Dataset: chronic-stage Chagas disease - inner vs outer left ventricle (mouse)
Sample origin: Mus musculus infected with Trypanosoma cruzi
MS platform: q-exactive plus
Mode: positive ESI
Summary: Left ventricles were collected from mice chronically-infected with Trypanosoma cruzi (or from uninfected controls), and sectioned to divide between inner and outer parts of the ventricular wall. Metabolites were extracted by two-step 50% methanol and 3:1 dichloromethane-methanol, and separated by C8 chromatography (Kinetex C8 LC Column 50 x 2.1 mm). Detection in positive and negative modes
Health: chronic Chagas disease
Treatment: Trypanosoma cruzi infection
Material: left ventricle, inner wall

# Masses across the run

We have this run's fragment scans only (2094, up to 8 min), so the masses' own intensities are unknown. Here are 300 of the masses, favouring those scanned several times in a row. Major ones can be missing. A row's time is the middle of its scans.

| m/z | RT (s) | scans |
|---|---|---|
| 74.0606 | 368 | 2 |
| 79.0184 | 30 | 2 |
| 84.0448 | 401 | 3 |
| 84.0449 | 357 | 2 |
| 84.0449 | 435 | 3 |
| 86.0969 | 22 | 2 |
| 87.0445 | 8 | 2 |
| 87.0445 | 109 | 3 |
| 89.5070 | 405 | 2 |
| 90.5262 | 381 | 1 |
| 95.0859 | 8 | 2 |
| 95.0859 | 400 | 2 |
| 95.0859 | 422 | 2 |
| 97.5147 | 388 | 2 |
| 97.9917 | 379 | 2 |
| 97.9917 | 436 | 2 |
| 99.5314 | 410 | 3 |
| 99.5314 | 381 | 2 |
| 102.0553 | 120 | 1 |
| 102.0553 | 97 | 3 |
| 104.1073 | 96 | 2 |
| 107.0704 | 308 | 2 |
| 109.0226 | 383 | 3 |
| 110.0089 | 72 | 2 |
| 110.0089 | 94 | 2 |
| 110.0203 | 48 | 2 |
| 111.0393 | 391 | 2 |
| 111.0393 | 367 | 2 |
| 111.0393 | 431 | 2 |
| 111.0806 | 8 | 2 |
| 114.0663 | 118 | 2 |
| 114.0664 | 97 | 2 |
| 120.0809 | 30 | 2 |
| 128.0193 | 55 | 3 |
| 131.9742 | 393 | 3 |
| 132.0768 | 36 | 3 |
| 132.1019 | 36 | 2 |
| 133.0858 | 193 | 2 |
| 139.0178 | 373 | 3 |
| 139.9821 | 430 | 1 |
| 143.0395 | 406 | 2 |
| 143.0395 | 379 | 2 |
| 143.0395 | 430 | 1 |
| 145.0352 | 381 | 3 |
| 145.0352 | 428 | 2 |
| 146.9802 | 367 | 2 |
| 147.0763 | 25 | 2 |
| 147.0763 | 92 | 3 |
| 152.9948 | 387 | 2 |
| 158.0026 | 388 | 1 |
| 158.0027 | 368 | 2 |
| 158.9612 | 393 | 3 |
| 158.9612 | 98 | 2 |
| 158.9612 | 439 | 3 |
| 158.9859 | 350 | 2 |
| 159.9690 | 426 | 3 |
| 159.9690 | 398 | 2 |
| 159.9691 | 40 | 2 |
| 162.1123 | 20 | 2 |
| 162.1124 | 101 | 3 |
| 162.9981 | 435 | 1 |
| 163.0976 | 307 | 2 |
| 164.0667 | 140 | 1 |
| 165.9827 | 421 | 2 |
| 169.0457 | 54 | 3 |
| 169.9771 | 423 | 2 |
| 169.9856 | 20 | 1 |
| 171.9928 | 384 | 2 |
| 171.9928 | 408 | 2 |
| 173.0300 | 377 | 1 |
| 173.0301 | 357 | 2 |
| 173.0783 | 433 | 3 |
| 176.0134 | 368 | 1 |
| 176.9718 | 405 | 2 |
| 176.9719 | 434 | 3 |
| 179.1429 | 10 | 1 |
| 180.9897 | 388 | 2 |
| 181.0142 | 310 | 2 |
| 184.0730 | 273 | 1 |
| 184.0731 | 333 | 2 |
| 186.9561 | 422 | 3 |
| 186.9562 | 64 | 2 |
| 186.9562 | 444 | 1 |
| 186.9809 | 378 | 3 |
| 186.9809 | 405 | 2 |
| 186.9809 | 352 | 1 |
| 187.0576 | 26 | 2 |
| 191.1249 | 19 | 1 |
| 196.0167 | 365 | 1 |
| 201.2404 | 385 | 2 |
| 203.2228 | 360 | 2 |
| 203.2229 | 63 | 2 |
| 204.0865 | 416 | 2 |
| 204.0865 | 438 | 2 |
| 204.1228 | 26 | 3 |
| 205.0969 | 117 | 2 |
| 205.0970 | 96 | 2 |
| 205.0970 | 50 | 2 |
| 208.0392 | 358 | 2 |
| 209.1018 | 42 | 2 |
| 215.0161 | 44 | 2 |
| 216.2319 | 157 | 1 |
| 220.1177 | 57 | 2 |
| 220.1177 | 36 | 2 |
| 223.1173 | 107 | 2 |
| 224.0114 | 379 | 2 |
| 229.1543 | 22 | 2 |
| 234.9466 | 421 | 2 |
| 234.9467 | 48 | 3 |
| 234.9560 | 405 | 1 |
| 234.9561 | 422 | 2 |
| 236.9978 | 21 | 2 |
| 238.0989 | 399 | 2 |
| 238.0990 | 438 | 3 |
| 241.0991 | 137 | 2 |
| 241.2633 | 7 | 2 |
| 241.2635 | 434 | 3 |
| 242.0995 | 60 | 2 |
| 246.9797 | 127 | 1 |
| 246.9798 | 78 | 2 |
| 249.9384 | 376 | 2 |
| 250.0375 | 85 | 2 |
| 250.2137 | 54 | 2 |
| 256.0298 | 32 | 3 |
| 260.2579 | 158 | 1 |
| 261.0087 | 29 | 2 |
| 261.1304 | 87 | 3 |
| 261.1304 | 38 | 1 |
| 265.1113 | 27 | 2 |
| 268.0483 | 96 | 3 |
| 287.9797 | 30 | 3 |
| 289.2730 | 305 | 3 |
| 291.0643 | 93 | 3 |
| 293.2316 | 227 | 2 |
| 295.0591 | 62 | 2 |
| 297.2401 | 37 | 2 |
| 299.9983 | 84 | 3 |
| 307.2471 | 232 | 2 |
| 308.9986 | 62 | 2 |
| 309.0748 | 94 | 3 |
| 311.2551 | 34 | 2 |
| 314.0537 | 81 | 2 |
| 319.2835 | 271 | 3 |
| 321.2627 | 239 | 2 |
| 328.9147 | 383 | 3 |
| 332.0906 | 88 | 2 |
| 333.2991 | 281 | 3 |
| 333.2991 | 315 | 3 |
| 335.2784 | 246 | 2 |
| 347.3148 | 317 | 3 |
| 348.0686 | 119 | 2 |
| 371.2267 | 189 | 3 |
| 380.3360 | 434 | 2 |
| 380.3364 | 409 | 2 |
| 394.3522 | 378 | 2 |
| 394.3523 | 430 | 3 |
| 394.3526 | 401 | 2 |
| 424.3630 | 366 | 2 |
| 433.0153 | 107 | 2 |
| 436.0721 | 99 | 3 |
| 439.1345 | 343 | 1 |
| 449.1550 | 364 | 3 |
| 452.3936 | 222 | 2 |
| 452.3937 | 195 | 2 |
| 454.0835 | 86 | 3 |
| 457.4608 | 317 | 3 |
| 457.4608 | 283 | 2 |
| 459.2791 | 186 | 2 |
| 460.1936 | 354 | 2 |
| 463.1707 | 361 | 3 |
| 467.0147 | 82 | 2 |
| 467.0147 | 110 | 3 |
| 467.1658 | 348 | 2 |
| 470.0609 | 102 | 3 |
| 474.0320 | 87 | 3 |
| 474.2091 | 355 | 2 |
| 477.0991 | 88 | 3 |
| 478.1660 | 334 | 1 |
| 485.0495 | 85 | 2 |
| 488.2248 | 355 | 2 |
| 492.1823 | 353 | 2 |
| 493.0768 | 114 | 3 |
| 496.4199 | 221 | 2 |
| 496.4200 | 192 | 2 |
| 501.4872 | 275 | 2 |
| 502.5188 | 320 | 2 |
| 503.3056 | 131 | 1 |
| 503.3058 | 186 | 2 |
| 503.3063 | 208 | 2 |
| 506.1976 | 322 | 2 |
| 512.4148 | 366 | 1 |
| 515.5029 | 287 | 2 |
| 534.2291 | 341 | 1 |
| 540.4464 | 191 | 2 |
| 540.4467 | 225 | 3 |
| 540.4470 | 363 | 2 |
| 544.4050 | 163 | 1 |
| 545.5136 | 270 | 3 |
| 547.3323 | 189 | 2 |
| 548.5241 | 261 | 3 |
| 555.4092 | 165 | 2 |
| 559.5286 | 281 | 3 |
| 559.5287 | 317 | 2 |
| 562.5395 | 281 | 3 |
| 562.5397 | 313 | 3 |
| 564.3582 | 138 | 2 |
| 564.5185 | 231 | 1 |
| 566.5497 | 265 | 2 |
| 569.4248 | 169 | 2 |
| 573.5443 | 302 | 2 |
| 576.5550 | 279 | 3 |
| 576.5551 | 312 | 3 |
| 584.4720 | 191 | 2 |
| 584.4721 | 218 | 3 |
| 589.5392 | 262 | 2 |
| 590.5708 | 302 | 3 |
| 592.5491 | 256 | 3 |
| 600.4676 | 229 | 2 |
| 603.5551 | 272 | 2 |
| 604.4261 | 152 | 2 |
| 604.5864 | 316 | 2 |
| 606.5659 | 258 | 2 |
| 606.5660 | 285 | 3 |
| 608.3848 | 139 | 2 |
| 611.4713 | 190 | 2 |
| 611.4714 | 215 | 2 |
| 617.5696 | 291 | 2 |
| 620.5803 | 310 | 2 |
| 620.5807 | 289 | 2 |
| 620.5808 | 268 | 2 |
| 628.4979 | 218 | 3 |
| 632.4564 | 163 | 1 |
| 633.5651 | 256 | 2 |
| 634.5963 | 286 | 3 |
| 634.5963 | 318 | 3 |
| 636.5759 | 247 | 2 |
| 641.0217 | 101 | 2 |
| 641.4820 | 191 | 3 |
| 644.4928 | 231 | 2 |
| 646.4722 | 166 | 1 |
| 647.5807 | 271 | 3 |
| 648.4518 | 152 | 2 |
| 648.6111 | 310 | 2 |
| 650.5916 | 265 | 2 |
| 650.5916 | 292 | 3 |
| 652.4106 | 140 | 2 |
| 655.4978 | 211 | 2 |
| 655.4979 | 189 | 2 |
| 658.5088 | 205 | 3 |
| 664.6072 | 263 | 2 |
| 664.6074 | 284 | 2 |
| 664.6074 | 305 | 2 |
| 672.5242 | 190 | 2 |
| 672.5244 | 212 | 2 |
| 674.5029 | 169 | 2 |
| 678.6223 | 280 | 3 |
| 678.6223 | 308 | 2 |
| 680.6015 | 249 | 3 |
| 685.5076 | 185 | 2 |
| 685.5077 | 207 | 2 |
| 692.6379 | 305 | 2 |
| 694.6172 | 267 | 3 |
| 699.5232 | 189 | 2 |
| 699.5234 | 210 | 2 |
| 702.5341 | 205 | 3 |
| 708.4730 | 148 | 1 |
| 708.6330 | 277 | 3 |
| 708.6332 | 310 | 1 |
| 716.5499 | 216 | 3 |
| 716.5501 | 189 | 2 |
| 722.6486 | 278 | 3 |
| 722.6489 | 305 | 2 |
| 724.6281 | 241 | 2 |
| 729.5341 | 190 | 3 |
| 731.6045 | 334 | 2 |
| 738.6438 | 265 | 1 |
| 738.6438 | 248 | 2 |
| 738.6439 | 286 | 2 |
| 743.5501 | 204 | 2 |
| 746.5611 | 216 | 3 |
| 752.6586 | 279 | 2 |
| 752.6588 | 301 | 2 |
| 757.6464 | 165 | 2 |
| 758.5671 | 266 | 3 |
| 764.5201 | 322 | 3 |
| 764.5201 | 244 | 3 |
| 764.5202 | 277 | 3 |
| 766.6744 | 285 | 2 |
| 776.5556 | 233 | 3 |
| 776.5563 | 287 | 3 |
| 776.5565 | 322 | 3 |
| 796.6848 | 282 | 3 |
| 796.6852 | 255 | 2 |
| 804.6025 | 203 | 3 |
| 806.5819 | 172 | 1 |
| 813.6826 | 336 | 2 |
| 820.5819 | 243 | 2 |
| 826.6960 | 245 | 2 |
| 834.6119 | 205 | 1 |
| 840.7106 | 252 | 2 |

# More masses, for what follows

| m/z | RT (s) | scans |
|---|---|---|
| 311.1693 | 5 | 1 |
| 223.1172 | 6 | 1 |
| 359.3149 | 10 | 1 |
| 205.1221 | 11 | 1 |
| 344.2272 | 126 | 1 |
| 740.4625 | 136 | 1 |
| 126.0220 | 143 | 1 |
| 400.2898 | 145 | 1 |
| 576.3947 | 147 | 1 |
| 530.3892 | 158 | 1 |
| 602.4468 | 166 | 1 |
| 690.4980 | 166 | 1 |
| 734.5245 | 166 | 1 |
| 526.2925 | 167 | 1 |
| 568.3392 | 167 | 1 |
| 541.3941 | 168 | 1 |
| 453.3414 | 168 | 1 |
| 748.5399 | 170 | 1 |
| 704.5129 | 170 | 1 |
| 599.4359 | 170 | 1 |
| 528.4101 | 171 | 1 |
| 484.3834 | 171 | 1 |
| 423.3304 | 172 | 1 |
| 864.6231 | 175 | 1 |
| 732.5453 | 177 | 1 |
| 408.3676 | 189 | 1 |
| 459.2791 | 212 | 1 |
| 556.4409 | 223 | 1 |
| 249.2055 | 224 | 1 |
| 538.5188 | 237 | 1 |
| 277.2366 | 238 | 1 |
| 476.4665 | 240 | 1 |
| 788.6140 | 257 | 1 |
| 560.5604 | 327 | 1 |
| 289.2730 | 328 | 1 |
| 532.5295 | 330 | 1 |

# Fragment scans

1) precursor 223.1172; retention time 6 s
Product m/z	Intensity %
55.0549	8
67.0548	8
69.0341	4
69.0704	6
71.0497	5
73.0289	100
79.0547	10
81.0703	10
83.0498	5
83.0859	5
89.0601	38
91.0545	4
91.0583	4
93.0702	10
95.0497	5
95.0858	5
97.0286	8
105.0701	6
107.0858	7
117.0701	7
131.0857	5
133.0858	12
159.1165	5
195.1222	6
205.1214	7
Tentatively 2-[2-[2-(2-hydroxyethoxy)ethoxy]ethoxy]ethyl formate, O=COCCOCCOCCOCCO or a related isomer (C9H18O6, [M+H]+).
Ranked candidates for C9H18O6 [M+H]+: 2-[2-[2-(2-hydroxyethoxy)ethoxy]ethoxy]ethyl formate, O=COCCOCCOCCOCCO, p=41%; not listed, p=59%

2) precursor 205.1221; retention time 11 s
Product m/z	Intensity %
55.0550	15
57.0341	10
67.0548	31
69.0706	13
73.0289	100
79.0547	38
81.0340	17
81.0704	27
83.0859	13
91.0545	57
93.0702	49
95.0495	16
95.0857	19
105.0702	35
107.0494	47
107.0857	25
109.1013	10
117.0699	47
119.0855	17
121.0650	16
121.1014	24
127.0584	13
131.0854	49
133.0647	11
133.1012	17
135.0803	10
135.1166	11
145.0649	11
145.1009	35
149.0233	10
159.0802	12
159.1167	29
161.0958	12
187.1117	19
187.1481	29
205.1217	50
A weak lead: FA 13:4;O, C13H18O3, [M+H-H2O]+.

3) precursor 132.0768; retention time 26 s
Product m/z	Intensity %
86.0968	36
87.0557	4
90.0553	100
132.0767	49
Likely Creatine, CN(CC(=O)O)C(=N)N (C4H9N3O2, [M+H]+).
Ranked candidates for C4H9N3O2 [M+H]+: Creatine, CN(CC(=O)O)C(=N)N, p=89%; not listed, p=11%

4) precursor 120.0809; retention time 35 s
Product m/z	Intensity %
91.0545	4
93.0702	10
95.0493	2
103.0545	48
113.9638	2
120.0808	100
[M+H-H2O]+, C8H11NO, c1(C(O)CN)ccccc1, Phenylethanolamine [level 2] No standard was run, so an isomer is possible.

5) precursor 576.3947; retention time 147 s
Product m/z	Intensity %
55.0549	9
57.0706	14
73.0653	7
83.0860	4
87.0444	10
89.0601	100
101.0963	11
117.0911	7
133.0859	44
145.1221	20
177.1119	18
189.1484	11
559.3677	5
[M+NH4]+ of C26H54O12; best candidate, uncertain: CCCCOCCOCCOCCOCCOCCOCCOCCOCCOCCOCCOCCO. Likely class: Organooxygen compounds.
Ranked candidates for C26H54O12 [M+NH4]+: CCCCOCCOCCOCCOCCOCCOCCOCCOCCOCCOCCOCCO, p=67%; not listed, p=33%

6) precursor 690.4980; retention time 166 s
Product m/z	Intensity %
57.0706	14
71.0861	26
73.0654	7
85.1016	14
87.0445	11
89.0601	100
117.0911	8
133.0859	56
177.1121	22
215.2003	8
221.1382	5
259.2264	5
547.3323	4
[M+NH4]+ of C33H68O13; best candidate, uncertain: CCCCCCCCCOCCOCCOCCOCCOCCOCCOCCOCCOCCOCCOCCOCCO. Likely class: Organooxygen compounds.
Ranked candidates for C33H68O13 [M+NH4]+: CCCCCCCCCOCCOCCOCCOCCOCCOCCOCCOCCOCCOCCOCCOCCO, p=53%; not listed, p=47%

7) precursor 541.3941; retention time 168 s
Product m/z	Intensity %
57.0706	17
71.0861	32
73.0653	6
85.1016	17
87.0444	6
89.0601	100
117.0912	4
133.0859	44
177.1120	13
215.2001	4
Tentatively CCCCCCCCCOCCOCCOCCOCCOCCOCCOCCOCCOCCO or a related isomer (C27H56O10, [M+H]+). Likely class: Organooxygen compounds.
Ranked candidates for C27H56O10 [M+H]+: CCCCCCCCCOCCOCCOCCOCCOCCOCCOCCOCCOCCO, p=41%; not listed, p=59%

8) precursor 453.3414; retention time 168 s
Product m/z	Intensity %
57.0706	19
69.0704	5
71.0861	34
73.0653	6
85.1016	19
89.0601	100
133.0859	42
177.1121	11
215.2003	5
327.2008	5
[M+H]+ of C23H48O8; best candidate, uncertain: CCCCCCCCCOCCOCCOCCOCCOCCOCCOCCO. Likely class: Organooxygen compounds.
Ranked candidates for C23H48O8 [M+H]+: CCCCCCCCCOCCOCCOCCOCCOCCOCCOCCO, p=55%; CC(C)CCCCCCOCCOCCOCCOCCOCCOCCOCCO (in silico), p=3%; not listed, p=42%

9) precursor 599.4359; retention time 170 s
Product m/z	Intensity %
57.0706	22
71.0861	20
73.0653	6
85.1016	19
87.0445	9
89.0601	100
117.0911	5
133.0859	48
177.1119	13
Tentatively CCCCCCCCCCOCCOCCOCCOCCOCCOCCOCCOCCOCCOCCO or a related isomer (C30H62O11, [M+H]+). Likely class: Organooxygen compounds.

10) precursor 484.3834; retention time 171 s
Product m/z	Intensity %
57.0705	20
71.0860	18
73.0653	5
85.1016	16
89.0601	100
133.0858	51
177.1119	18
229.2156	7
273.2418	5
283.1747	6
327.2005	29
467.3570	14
Tentatively CCCCCCCCCCOCCOCCOCCOCCOCCOCCOCCO or a related isomer (C24H50O8, [M+NH4]+). Likely class: Organooxygen compounds.

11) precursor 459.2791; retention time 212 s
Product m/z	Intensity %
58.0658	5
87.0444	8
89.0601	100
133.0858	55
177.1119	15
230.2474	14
Likely decaethylene glycol, OCCOCCOCCOCCOCCOCCOCCOCCOCCOCCO (C20H42O11, [M+H]+). Likely class: Organooxygen compounds.
Ranked candidates for C20H42O11 [M+H]+: decaethylene glycol, OCCOCCOCCOCCOCCOCCOCCOCCOCCOCCO, p=76%; not listed, p=24%

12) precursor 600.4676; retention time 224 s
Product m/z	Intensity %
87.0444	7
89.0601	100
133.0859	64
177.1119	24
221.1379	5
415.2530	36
Likely Polidocanol, CCCCCCCCCCCCOCCOCCOCCOCCOCCOCCOCCOCCOCCO or a close isomer (C30H62O10, [M+NH4]+).

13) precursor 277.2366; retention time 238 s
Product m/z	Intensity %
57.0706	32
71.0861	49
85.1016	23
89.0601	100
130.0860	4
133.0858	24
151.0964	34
[M+H]+ of C15H32O4; best candidate, uncertain: 2-[2-(2-nonoxyethoxy)ethoxy]ethanol, CCCCCCCCCOCCOCCOCCO. Likely class: Organooxygen compounds.
Ranked candidates for C15H32O4 [M+H]+: 2-[2-(2-nonoxyethoxy)ethoxy]ethanol, CCCCCCCCCOCCOCCOCCO, p=64%; not listed, p=36%

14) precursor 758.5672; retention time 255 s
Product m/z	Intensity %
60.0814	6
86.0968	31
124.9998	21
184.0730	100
PC 34:2, C42H80NO8P, [M+H]+; phosphatidylcholine by its class-specific fragments.

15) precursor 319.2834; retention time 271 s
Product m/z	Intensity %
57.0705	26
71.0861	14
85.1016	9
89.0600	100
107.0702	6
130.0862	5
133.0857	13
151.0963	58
Level 2: Triethylene Glycol Monododecyl Ether | C18H38O4 | [M+H]+ | CCCCCCCCCCCCOCCOCCOCCO Chain, branch and double-bond positions are not determined.

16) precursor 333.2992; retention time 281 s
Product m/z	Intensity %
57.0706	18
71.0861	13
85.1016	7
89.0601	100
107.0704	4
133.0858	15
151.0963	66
Tentatively 2-[2-(2-tridecoxyethoxy)ethoxy]ethanol, CCCCCCCCCCCCCOCCOCCOCCO or a related isomer (C19H40O4, [M+H]+).

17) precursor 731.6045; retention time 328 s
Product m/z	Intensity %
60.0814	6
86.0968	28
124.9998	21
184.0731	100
Fragments are those of a sphingomyelin. Mass fits SM 36:1;O2, C41H83N2O6P, as [M+H]+.

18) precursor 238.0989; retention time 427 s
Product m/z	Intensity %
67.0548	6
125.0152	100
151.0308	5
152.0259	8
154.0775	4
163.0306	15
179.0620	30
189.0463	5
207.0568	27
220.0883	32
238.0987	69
Putatively Ketamine (C13H16ClNO, [M+H]+): CNC1(c2ccccc2Cl)CCCCC1=O. Belongs to Benzene and substituted derivatives.

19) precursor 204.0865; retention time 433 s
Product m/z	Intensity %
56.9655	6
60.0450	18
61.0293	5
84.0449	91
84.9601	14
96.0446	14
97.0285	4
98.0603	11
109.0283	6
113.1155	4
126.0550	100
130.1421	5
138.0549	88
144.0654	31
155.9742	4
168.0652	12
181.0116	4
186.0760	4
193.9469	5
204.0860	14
Level 2: N-acetylglucosamine | C8H15NO6 | [M+H-H2O]+ | CC(=O)NC1C(O)OC(CO)C(O)C1O Ambiguous: N-Acetyl-D-Mannosamine (CC(=O)NC(C=O)C(O)C(O)C(O)CO) fits too. Class: Organooxygen compounds.

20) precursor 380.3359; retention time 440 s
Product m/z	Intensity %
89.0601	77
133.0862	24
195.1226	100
Tentatively 3,6,9,12-Tetraoxatetracosan-1-ol, CCCCCCCCCCCCOCCOCCOCCOCCO or a related isomer (C20H42O5, [M+NH4]+). Likely class: Organooxygen compounds.

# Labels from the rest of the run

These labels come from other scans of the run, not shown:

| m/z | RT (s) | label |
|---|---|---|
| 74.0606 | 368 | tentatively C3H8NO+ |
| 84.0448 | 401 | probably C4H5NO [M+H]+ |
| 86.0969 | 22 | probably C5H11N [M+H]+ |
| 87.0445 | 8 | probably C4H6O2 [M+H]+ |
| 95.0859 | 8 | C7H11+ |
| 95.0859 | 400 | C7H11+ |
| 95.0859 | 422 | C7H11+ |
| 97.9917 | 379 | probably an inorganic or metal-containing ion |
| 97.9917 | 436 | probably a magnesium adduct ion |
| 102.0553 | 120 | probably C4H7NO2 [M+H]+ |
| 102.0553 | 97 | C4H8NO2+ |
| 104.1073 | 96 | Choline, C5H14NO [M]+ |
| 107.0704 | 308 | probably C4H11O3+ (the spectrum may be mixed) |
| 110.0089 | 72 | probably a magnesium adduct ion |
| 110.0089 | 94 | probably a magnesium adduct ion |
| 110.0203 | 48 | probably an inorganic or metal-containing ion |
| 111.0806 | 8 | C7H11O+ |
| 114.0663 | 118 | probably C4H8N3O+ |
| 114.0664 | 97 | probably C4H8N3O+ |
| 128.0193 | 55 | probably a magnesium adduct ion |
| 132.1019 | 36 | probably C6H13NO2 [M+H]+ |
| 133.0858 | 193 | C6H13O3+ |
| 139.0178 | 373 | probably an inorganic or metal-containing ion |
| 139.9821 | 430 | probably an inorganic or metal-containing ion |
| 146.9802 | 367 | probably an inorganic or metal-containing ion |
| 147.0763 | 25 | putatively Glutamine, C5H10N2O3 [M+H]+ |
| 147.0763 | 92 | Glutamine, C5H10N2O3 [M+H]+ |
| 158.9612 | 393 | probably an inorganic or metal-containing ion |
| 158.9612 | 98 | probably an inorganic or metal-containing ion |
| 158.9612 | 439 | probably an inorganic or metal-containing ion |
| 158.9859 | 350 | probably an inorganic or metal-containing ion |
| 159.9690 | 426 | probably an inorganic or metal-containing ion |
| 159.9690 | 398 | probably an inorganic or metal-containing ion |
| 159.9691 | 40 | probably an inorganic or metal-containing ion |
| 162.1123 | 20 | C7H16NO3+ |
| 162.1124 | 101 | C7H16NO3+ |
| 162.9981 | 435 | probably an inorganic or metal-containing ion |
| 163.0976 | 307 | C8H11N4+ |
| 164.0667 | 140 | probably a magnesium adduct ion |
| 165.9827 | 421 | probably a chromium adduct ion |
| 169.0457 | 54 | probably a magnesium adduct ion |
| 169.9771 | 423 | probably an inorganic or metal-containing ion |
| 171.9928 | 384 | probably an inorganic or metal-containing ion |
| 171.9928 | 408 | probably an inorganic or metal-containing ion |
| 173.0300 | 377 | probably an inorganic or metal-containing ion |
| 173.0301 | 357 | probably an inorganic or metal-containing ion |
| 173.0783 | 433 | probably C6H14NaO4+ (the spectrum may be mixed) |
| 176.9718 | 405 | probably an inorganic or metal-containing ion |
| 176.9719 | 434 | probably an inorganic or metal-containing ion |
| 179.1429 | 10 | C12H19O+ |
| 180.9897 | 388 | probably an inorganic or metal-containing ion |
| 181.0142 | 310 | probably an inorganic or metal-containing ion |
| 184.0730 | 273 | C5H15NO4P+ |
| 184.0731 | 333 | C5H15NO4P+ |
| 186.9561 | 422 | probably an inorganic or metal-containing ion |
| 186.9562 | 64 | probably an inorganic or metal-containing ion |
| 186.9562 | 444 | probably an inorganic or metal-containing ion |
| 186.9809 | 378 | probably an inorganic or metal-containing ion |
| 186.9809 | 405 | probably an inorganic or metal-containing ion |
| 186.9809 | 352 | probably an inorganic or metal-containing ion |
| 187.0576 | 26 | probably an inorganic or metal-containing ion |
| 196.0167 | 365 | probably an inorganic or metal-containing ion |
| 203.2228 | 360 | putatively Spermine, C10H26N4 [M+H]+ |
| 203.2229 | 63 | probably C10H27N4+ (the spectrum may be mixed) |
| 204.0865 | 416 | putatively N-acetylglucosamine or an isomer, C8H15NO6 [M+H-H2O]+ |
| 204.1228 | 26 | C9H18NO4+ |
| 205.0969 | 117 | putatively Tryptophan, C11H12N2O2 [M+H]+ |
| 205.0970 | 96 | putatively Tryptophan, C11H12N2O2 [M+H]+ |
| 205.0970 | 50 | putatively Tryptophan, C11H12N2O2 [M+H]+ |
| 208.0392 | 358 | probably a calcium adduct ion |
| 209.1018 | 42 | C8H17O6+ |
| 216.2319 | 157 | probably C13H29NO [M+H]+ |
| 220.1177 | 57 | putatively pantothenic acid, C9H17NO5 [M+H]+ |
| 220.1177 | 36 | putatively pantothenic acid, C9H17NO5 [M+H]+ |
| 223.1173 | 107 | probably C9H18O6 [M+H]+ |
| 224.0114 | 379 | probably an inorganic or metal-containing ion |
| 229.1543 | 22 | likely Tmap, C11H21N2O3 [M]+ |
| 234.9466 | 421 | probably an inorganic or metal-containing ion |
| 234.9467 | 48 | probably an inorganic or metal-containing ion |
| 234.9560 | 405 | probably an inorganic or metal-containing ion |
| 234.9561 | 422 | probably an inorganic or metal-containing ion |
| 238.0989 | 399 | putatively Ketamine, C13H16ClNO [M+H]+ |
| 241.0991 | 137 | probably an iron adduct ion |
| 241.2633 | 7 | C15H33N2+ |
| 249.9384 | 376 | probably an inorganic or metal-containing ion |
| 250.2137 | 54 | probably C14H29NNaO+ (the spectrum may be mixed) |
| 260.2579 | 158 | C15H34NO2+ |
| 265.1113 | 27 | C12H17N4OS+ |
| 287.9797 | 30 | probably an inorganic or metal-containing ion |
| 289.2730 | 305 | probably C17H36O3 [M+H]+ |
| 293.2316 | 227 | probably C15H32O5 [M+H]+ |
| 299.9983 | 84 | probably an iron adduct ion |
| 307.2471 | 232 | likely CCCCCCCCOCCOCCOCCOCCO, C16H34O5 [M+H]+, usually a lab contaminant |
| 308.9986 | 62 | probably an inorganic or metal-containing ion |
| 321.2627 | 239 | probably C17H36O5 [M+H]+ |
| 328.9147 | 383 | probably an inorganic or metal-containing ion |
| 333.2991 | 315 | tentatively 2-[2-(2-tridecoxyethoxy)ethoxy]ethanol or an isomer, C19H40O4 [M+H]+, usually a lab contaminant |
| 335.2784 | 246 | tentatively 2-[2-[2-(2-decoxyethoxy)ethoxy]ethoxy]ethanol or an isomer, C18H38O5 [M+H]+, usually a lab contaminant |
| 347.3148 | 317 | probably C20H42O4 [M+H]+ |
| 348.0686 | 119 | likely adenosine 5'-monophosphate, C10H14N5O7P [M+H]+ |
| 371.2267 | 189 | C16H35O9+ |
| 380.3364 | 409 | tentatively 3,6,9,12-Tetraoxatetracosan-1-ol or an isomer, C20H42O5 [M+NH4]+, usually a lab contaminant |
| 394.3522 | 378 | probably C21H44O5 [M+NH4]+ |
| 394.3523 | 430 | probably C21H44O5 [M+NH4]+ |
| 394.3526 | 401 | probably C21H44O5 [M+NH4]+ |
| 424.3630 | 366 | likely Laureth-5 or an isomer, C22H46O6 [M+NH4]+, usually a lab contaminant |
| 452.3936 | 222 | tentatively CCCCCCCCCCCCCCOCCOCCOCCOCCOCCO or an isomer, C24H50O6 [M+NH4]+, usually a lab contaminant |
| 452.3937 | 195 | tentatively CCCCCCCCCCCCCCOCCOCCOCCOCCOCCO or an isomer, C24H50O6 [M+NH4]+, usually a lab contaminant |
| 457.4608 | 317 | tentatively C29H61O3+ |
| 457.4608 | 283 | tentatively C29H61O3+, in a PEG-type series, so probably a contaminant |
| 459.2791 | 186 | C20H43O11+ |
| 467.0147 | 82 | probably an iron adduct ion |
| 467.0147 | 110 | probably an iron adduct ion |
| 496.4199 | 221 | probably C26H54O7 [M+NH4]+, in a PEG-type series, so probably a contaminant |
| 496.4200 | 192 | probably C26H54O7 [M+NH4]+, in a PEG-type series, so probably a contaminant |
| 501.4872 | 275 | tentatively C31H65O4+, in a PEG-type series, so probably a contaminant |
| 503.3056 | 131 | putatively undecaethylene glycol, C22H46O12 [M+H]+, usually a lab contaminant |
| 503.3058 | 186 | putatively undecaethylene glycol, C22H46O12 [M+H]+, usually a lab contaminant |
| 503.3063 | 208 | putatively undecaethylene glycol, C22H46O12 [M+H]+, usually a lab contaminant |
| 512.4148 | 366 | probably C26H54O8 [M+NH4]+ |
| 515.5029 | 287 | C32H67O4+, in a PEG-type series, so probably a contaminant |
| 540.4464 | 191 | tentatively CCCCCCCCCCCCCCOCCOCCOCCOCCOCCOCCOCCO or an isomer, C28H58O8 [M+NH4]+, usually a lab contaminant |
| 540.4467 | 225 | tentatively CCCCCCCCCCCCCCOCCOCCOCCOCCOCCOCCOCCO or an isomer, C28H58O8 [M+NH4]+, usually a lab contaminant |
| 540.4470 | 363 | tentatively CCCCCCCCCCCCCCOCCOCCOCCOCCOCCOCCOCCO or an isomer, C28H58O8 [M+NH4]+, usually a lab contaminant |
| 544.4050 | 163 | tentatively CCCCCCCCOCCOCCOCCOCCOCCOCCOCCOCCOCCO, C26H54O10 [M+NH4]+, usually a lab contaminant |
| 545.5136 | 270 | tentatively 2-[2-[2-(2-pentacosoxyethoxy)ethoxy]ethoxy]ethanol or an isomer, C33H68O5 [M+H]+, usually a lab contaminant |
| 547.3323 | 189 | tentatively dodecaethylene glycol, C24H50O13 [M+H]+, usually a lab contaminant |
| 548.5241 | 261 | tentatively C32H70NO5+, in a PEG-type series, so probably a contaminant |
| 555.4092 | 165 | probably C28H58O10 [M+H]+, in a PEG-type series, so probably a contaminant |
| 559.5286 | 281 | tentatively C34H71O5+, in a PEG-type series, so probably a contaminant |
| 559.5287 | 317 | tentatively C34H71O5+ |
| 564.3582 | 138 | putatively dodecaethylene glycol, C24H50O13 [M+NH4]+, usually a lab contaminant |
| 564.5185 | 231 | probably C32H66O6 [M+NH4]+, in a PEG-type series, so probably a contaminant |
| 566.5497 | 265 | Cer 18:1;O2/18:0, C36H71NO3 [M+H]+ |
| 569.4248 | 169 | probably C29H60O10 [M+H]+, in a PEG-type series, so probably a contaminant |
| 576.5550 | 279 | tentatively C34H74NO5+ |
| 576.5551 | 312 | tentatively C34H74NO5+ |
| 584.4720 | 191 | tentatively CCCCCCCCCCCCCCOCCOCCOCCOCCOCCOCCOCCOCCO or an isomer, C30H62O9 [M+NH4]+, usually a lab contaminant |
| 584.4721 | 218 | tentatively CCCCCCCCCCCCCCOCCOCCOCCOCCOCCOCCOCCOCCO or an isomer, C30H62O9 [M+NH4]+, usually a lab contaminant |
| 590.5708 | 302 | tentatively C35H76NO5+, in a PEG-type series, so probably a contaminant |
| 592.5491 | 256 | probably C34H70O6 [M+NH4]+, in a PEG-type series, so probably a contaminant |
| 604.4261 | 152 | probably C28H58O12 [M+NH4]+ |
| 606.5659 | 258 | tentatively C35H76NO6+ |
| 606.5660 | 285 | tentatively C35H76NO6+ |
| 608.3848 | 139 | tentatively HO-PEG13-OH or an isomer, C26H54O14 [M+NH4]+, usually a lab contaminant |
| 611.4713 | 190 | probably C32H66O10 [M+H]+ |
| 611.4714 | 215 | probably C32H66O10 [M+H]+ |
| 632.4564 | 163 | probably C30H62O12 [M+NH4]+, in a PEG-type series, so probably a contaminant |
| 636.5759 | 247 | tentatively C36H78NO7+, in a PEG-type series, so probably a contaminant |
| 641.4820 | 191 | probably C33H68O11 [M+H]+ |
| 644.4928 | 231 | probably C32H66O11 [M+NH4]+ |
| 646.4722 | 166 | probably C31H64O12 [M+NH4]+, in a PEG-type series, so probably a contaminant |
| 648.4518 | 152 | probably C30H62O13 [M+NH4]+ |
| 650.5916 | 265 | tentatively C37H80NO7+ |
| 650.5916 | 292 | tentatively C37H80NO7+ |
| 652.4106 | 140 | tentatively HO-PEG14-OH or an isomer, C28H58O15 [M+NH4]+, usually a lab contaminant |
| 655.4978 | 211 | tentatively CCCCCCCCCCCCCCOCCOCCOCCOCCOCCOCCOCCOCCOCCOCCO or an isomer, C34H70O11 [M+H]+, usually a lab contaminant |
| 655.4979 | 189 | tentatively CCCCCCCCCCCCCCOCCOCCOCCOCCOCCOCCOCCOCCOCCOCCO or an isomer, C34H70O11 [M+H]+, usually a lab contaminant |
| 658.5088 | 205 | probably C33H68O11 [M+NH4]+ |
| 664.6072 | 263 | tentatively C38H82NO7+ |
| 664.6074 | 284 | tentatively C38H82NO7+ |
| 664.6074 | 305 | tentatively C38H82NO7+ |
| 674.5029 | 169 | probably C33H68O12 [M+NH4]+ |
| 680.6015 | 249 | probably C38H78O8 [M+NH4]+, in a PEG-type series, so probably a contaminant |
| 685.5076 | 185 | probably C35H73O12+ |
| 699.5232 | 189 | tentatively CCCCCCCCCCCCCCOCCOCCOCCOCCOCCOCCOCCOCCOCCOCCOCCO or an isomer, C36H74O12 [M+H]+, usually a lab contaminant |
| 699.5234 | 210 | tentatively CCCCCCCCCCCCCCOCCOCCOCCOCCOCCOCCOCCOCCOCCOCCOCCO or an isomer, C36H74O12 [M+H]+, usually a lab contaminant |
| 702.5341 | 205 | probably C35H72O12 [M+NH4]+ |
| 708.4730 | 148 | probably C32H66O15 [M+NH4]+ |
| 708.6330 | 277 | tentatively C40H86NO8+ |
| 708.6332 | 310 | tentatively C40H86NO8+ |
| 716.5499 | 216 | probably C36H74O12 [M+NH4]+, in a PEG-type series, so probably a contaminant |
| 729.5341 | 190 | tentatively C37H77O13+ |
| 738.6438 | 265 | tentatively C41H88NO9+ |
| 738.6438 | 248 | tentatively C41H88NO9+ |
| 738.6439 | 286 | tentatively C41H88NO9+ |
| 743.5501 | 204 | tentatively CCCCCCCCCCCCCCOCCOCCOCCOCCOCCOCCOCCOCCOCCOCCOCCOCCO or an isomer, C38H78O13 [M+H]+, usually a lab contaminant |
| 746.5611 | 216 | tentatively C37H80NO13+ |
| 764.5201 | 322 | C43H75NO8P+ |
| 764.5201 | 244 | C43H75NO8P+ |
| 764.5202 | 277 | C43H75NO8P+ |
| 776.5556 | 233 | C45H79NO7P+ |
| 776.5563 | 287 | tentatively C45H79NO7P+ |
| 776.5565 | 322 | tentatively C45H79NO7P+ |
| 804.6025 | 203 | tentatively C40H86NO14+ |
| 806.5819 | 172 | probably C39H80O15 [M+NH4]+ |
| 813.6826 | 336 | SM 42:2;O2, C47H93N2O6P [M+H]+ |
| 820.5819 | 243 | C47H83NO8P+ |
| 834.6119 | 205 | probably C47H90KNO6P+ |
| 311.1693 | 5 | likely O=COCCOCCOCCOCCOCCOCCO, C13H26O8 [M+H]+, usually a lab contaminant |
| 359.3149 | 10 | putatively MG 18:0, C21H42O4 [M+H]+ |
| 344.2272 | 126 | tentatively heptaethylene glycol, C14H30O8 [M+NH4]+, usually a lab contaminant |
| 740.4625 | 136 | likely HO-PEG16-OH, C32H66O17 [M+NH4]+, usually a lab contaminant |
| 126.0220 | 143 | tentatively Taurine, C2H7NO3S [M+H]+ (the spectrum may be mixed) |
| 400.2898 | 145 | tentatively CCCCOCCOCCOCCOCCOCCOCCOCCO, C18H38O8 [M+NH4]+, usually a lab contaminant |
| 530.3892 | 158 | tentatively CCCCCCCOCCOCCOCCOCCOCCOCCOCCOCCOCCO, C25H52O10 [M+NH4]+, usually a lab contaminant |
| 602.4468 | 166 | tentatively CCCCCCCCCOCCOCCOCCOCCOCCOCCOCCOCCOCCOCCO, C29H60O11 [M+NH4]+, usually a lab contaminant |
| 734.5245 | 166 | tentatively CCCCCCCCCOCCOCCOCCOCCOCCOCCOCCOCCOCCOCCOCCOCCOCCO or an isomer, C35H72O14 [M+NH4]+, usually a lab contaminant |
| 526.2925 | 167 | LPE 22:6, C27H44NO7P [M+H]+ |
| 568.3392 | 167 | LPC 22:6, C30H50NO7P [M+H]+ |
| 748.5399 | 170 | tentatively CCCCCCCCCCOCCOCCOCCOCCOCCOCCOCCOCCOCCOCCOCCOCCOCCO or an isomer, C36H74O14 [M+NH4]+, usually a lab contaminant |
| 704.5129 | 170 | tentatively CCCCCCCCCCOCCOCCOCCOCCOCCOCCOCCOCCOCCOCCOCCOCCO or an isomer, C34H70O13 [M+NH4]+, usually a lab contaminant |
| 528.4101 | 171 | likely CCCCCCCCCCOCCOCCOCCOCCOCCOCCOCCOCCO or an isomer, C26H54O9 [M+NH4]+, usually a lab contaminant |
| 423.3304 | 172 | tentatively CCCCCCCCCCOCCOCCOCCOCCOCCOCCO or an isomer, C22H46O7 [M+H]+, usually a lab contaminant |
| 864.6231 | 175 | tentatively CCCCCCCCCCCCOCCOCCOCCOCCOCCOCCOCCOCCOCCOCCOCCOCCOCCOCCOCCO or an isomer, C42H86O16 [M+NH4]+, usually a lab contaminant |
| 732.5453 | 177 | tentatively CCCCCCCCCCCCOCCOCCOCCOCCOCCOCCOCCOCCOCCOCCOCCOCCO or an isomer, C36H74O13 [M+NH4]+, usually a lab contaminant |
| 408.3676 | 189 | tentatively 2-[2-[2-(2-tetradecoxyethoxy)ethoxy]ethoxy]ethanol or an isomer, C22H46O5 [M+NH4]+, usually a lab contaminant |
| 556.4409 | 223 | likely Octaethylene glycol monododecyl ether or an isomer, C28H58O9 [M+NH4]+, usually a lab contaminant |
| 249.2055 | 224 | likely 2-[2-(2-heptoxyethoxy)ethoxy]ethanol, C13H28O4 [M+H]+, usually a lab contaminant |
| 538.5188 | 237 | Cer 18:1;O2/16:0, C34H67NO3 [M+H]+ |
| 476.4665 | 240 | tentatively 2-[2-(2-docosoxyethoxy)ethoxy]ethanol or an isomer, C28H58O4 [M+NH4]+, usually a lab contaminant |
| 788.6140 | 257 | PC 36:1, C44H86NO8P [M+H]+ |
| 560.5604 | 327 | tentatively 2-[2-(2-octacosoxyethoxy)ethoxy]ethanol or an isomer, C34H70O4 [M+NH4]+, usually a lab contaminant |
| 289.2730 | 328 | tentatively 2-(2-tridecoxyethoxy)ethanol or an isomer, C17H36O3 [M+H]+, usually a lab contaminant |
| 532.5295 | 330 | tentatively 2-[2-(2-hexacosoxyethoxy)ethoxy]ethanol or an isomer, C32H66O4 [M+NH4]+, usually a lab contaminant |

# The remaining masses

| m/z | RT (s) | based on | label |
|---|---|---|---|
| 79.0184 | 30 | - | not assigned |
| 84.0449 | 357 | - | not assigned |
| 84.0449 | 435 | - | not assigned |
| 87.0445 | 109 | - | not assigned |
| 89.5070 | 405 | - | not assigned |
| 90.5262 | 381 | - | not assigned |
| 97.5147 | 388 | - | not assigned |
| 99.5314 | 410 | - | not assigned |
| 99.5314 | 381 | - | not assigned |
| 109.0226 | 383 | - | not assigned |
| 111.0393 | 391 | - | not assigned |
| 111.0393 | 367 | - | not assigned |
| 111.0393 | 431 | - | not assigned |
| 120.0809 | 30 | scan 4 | putatively Phenylethanolamine, C8H11NO [M+H-H2O]+ |
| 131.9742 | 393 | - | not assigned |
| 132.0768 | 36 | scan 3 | likely Creatine, C4H9N3O2 [M+H]+ |
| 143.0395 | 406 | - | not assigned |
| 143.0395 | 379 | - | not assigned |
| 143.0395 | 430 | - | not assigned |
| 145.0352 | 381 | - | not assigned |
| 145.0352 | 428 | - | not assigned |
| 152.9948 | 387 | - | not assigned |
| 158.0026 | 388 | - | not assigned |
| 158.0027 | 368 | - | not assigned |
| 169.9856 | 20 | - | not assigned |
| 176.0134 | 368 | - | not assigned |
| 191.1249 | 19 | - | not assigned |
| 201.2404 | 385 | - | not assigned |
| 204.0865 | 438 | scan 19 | putatively N-acetylglucosamine or an isomer, C8H15NO6 [M+H-H2O]+ |
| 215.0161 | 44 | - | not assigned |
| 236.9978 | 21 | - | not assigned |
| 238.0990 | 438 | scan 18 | putatively Ketamine, C13H16ClNO [M+H]+ |
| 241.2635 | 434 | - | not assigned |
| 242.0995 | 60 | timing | probably [M+Na]+ of the molecule that gives 220.1177 (putatively pantothenic acid) |
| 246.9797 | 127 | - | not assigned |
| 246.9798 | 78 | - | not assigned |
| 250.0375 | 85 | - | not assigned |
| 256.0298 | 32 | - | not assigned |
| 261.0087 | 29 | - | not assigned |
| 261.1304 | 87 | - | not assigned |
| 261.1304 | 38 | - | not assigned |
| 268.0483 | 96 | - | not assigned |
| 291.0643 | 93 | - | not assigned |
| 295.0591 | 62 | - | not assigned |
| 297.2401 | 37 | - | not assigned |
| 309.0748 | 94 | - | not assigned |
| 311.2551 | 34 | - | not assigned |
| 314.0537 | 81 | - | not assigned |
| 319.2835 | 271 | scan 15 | putatively Triethylene Glycol Monododecyl Ether or an isomer, C18H38O4 [M+H]+, usually a lab contaminant |
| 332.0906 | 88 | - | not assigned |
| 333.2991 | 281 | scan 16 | tentatively 2-[2-(2-tridecoxyethoxy)ethoxy]ethanol or an isomer, C19H40O4 [M+H]+, usually a lab contaminant |
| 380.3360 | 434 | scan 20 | tentatively 3,6,9,12-Tetraoxatetracosan-1-ol or an isomer, C20H42O5 [M+NH4]+, usually a lab contaminant |
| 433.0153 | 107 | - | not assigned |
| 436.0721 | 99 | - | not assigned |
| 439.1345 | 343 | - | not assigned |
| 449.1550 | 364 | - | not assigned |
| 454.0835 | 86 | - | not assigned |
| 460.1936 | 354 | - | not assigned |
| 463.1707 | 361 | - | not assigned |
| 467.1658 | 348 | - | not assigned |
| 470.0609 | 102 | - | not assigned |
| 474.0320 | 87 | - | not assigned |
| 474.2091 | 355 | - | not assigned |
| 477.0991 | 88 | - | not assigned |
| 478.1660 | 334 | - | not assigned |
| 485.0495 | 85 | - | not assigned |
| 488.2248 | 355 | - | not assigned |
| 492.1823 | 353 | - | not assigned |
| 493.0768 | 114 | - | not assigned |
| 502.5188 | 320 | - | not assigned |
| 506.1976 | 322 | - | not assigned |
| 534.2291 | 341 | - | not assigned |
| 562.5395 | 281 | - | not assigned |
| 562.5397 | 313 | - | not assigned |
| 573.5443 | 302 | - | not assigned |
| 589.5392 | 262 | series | probably a PEG-type polymer or detergent, in a series with steps of C2H4O |
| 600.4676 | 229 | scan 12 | likely Polidocanol or an isomer, C30H62O10 [M+NH4]+, usually a lab contaminant |
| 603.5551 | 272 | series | probably a PEG-type polymer or detergent, in a series with steps of C2H4O |
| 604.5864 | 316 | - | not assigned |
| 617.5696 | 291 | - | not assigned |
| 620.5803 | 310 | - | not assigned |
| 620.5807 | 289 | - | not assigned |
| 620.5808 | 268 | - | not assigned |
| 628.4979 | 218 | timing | probably [M+NH4]+ of the molecule that gives 611.4714 (C32H66O10) |
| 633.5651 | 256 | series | probably a PEG-type polymer or detergent, in a series with steps of C2H4O |
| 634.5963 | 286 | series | probably a PEG-type polymer or detergent, in a series with steps of C2H4O |
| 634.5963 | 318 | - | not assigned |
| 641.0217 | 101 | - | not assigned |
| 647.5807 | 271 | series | probably a PEG-type polymer or detergent, in a series with steps of C2H4O |
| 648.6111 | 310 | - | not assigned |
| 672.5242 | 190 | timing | probably [M+NH4]+ of the molecule that gives 655.4979 (C34H70O11), usually a lab contaminant |
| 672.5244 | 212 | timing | probably [M+NH4]+ of the molecule that gives 655.4978 (C34H70O11), usually a lab contaminant |
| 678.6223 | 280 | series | probably a PEG-type polymer or detergent, in a series with steps of C2H4O |
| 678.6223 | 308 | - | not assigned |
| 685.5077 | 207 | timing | probably [M+H]+ of the molecule that gives 702.5341 (C35H72O12) |
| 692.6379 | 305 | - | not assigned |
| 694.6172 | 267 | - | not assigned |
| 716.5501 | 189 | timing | probably [M+NH4]+ of the molecule that gives 699.5232 (C36H74O12), usually a lab contaminant |
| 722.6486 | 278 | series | probably a PEG-type polymer or detergent, in a series with steps of C2H4O |
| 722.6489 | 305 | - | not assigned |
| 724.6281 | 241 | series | probably a PEG-type polymer or detergent, in a series with steps of C2H4O |
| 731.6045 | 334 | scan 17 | SM 36:1;O2, C41H83N2O6P [M+H]+ |
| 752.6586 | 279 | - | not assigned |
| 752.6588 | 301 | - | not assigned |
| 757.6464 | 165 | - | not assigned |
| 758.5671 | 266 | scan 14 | PC 34:2, C42H80NO8P [M+H]+ |
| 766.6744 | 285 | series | probably a PEG-type polymer or detergent, in a series with steps of C2H4O |
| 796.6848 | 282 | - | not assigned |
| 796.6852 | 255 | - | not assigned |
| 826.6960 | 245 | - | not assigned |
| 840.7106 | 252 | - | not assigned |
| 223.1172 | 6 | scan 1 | tentatively 2-[2-[2-(2-hydroxyethoxy)ethoxy]ethoxy]ethyl formate or an isomer, C9H18O6 [M+H]+, usually a lab contaminant |
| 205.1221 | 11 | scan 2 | tentatively FA 13:4;O, C13H18O3 [M+H-H2O]+ |
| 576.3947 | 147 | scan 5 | tentatively CCCCOCCOCCOCCOCCOCCOCCOCCOCCOCCOCCOCCO, C26H54O12 [M+NH4]+, usually a lab contaminant |
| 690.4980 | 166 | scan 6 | tentatively CCCCCCCCCOCCOCCOCCOCCOCCOCCOCCOCCOCCOCCOCCOCCO, C33H68O13 [M+NH4]+, usually a lab contaminant |
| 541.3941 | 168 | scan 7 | tentatively CCCCCCCCCOCCOCCOCCOCCOCCOCCOCCOCCOCCO or an isomer, C27H56O10 [M+H]+, usually a lab contaminant |
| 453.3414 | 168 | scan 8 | tentatively CCCCCCCCCOCCOCCOCCOCCOCCOCCOCCO, C23H48O8 [M+H]+, usually a lab contaminant |
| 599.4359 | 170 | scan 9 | tentatively CCCCCCCCCCOCCOCCOCCOCCOCCOCCOCCOCCOCCOCCO or an isomer, C30H62O11 [M+H]+, usually a lab contaminant |
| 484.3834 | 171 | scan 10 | tentatively CCCCCCCCCCOCCOCCOCCOCCOCCOCCOCCO or an isomer, C24H50O8 [M+NH4]+, usually a lab contaminant |
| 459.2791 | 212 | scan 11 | likely decaethylene glycol, C20H42O11 [M+H]+, usually a lab contaminant |
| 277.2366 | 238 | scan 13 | tentatively 2-[2-(2-nonoxyethoxy)ethoxy]ethanol, C15H32O4 [M+H]+, usually a lab contaminant |

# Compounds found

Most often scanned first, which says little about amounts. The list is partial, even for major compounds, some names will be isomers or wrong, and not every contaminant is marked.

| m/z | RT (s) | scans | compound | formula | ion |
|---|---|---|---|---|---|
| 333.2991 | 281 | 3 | tentatively 2-[2-(2-tridecoxyethoxy)ethoxy]ethanol or an isomer, usually a lab contaminant | C19H40O4 | [M+H]+ |
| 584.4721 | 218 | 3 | tentatively CCCCCCCCCCCCCCOCCOCCOCCOCCOCCOCCOCCOCCO or an isomer, usually a lab contaminant | C30H62O9 | [M+NH4]+ |
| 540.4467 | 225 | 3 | tentatively CCCCCCCCCCCCCCOCCOCCOCCOCCOCCOCCOCCO or an isomer, usually a lab contaminant | C28H58O8 | [M+NH4]+ |
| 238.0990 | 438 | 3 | putatively Ketamine | C13H16ClNO | [M+H]+ |
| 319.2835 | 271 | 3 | putatively Triethylene Glycol Monododecyl Ether or an isomer, usually a lab contaminant | C18H38O4 | [M+H]+ |
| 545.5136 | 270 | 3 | tentatively 2-[2-[2-(2-pentacosoxyethoxy)ethoxy]ethoxy]ethanol or an isomer, usually a lab contaminant | C33H68O5 | [M+H]+ |
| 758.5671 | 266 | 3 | PC 34:2 | C42H80NO8P | [M+H]+ |
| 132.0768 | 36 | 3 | likely Creatine | C4H9N3O2 | [M+H]+ |
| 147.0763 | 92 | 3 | Glutamine | C5H10N2O3 | [M+H]+ |
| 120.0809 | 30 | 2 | putatively Phenylethanolamine | C8H11NO | [M+H-H2O]+ |
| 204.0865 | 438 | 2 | putatively N-acetylglucosamine or an isomer | C8H15NO6 | [M+H-H2O]+ |
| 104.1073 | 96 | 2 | Choline | C5H14NO | [M]+ |
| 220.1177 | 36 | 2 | putatively pantothenic acid | C9H17NO5 | [M+H]+ |
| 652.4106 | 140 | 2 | tentatively HO-PEG14-OH or an isomer, usually a lab contaminant | C28H58O15 | [M+NH4]+ |
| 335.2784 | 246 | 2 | tentatively 2-[2-[2-(2-decoxyethoxy)ethoxy]ethoxy]ethanol or an isomer, usually a lab contaminant | C18H38O5 | [M+H]+ |
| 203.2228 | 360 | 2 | putatively Spermine | C10H26N4 | [M+H]+ |
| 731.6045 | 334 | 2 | SM 36:1;O2 | C41H83N2O6P | [M+H]+ |
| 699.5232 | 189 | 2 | tentatively CCCCCCCCCCCCCCOCCOCCOCCOCCOCCOCCOCCOCCOCCOCCOCCO or an isomer, usually a lab contaminant | C36H74O12 | [M+H]+ |
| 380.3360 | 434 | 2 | tentatively 3,6,9,12-Tetraoxatetracosan-1-ol or an isomer, usually a lab contaminant | C20H42O5 | [M+NH4]+ |
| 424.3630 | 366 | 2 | likely Laureth-5 or an isomer, usually a lab contaminant | C22H46O6 | [M+NH4]+ |
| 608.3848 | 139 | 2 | tentatively HO-PEG13-OH or an isomer, usually a lab contaminant | C26H54O14 | [M+NH4]+ |
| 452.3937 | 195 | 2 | tentatively CCCCCCCCCCCCCCOCCOCCOCCOCCOCCO or an isomer, usually a lab contaminant | C24H50O6 | [M+NH4]+ |
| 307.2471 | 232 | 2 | likely CCCCCCCCOCCOCCOCCOCCO, usually a lab contaminant | C16H34O5 | [M+H]+ |
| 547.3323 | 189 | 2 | tentatively dodecaethylene glycol, usually a lab contaminant | C24H50O13 | [M+H]+ |
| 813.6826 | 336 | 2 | SM 42:2;O2 | C47H93N2O6P | [M+H]+ |
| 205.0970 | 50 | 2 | putatively Tryptophan | C11H12N2O2 | [M+H]+ |
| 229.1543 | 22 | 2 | likely Tmap | C11H21N2O3 | [M]+ |
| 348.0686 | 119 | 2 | likely adenosine 5'-monophosphate | C10H14N5O7P | [M+H]+ |
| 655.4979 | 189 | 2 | tentatively CCCCCCCCCCCCCCOCCOCCOCCOCCOCCOCCOCCOCCOCCOCCO or an isomer, usually a lab contaminant | C34H70O11 | [M+H]+ |
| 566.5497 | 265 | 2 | Cer 18:1;O2/18:0 | C36H71NO3 | [M+H]+ |
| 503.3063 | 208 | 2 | putatively undecaethylene glycol, usually a lab contaminant | C22H46O12 | [M+H]+ |
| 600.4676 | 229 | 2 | likely Polidocanol or an isomer, usually a lab contaminant | C30H62O10 | [M+NH4]+ |
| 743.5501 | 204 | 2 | tentatively CCCCCCCCCCCCCCOCCOCCOCCOCCOCCOCCOCCOCCOCCOCCOCCOCCO or an isomer, usually a lab contaminant | C38H78O13 | [M+H]+ |
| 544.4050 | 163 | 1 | tentatively CCCCCCCCOCCOCCOCCOCCOCCOCCOCCOCCOCCO, usually a lab contaminant | C26H54O10 | [M+NH4]+ |
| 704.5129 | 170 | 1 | tentatively CCCCCCCCCCOCCOCCOCCOCCOCCOCCOCCOCCOCCOCCOCCOCCO or an isomer, usually a lab contaminant | C34H70O13 | [M+NH4]+ |
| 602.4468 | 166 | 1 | tentatively CCCCCCCCCOCCOCCOCCOCCOCCOCCOCCOCCOCCOCCO, usually a lab contaminant | C29H60O11 | [M+NH4]+ |
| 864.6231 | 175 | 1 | tentatively CCCCCCCCCCCCOCCOCCOCCOCCOCCOCCOCCOCCOCCOCCOCCOCCOCCOCCOCCO or an isomer, usually a lab contaminant | C42H86O16 | [M+NH4]+ |
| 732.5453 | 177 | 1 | tentatively CCCCCCCCCCCCOCCOCCOCCOCCOCCOCCOCCOCCOCCOCCOCCOCCO or an isomer, usually a lab contaminant | C36H74O13 | [M+NH4]+ |
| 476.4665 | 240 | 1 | tentatively 2-[2-(2-docosoxyethoxy)ethoxy]ethanol or an isomer, usually a lab contaminant | C28H58O4 | [M+NH4]+ |
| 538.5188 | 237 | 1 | Cer 18:1;O2/16:0 | C34H67NO3 | [M+H]+ |
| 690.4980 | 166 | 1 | tentatively CCCCCCCCCOCCOCCOCCOCCOCCOCCOCCOCCOCCOCCOCCOCCO, usually a lab contaminant | C33H68O13 | [M+NH4]+ |
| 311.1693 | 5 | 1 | likely O=COCCOCCOCCOCCOCCOCCO, usually a lab contaminant | C13H26O8 | [M+H]+ |
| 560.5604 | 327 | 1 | tentatively 2-[2-(2-octacosoxyethoxy)ethoxy]ethanol or an isomer, usually a lab contaminant | C34H70O4 | [M+NH4]+ |
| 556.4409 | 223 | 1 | likely Octaethylene glycol monododecyl ether or an isomer, usually a lab contaminant | C28H58O9 | [M+NH4]+ |
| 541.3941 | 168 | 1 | tentatively CCCCCCCCCOCCOCCOCCOCCOCCOCCOCCOCCOCCO or an isomer, usually a lab contaminant | C27H56O10 | [M+H]+ |
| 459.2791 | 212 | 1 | likely decaethylene glycol, usually a lab contaminant | C20H42O11 | [M+H]+ |
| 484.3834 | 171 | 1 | tentatively CCCCCCCCCCOCCOCCOCCOCCOCCOCCOCCO or an isomer, usually a lab contaminant | C24H50O8 | [M+NH4]+ |
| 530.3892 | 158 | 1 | tentatively CCCCCCCOCCOCCOCCOCCOCCOCCOCCOCCOCCO, usually a lab contaminant | C25H52O10 | [M+NH4]+ |
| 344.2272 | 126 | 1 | tentatively heptaethylene glycol, usually a lab contaminant | C14H30O8 | [M+NH4]+ |
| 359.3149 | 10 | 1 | putatively MG 18:0 | C21H42O4 | [M+H]+ |
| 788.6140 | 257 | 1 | PC 36:1 | C44H86NO8P | [M+H]+ |
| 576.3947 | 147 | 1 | tentatively CCCCOCCOCCOCCOCCOCCOCCOCCOCCOCCOCCOCCO, usually a lab contaminant | C26H54O12 | [M+NH4]+ |
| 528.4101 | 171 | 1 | likely CCCCCCCCCCOCCOCCOCCOCCOCCOCCOCCOCCO or an isomer, usually a lab contaminant | C26H54O9 | [M+NH4]+ |
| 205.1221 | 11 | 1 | tentatively FA 13:4;O | C13H18O3 | [M+H-H2O]+ |
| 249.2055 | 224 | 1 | likely 2-[2-(2-heptoxyethoxy)ethoxy]ethanol, usually a lab contaminant | C13H28O4 | [M+H]+ |
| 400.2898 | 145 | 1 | tentatively CCCCOCCOCCOCCOCCOCCOCCOCCO, usually a lab contaminant | C18H38O8 | [M+NH4]+ |
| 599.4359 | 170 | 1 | tentatively CCCCCCCCCCOCCOCCOCCOCCOCCOCCOCCOCCOCCOCCO or an isomer, usually a lab contaminant | C30H62O11 | [M+H]+ |
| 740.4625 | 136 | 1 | likely HO-PEG16-OH, usually a lab contaminant | C32H66O17 | [M+NH4]+ |
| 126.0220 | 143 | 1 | tentatively Taurine (the spectrum may be mixed) | C2H7NO3S | [M+H]+ |
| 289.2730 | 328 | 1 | tentatively 2-(2-tridecoxyethoxy)ethanol or an isomer, usually a lab contaminant | C17H36O3 | [M+H]+ |
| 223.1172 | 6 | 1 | tentatively 2-[2-[2-(2-hydroxyethoxy)ethoxy]ethoxy]ethyl formate or an isomer, usually a lab contaminant | C9H18O6 | [M+H]+ |
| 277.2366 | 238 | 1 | tentatively 2-[2-(2-nonoxyethoxy)ethoxy]ethanol, usually a lab contaminant | C15H32O4 | [M+H]+ |
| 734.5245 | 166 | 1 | tentatively CCCCCCCCCOCCOCCOCCOCCOCCOCCOCCOCCOCCOCCOCCOCCOCCO or an isomer, usually a lab contaminant | C35H72O14 | [M+NH4]+ |
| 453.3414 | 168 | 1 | tentatively CCCCCCCCCOCCOCCOCCOCCOCCOCCOCCO, usually a lab contaminant | C23H48O8 | [M+H]+ |
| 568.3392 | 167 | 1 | LPC 22:6 | C30H50NO7P | [M+H]+ |
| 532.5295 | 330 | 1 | tentatively 2-[2-(2-hexacosoxyethoxy)ethoxy]ethanol or an isomer, usually a lab contaminant | C32H66O4 | [M+NH4]+ |
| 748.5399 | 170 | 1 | tentatively CCCCCCCCCCOCCOCCOCCOCCOCCOCCOCCOCCOCCOCCOCCOCCOCCO or an isomer, usually a lab contaminant | C36H74O14 | [M+NH4]+ |
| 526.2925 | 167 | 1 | LPE 22:6 | C27H44NO7P | [M+H]+ |
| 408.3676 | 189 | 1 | tentatively 2-[2-[2-(2-tetradecoxyethoxy)ethoxy]ethoxy]ethanol or an isomer, usually a lab contaminant | C22H46O5 | [M+NH4]+ |
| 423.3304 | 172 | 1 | tentatively CCCCCCCCCCOCCOCCOCCOCCOCCOCCO or an isomer, usually a lab contaminant | C22H46O7 | [M+H]+ |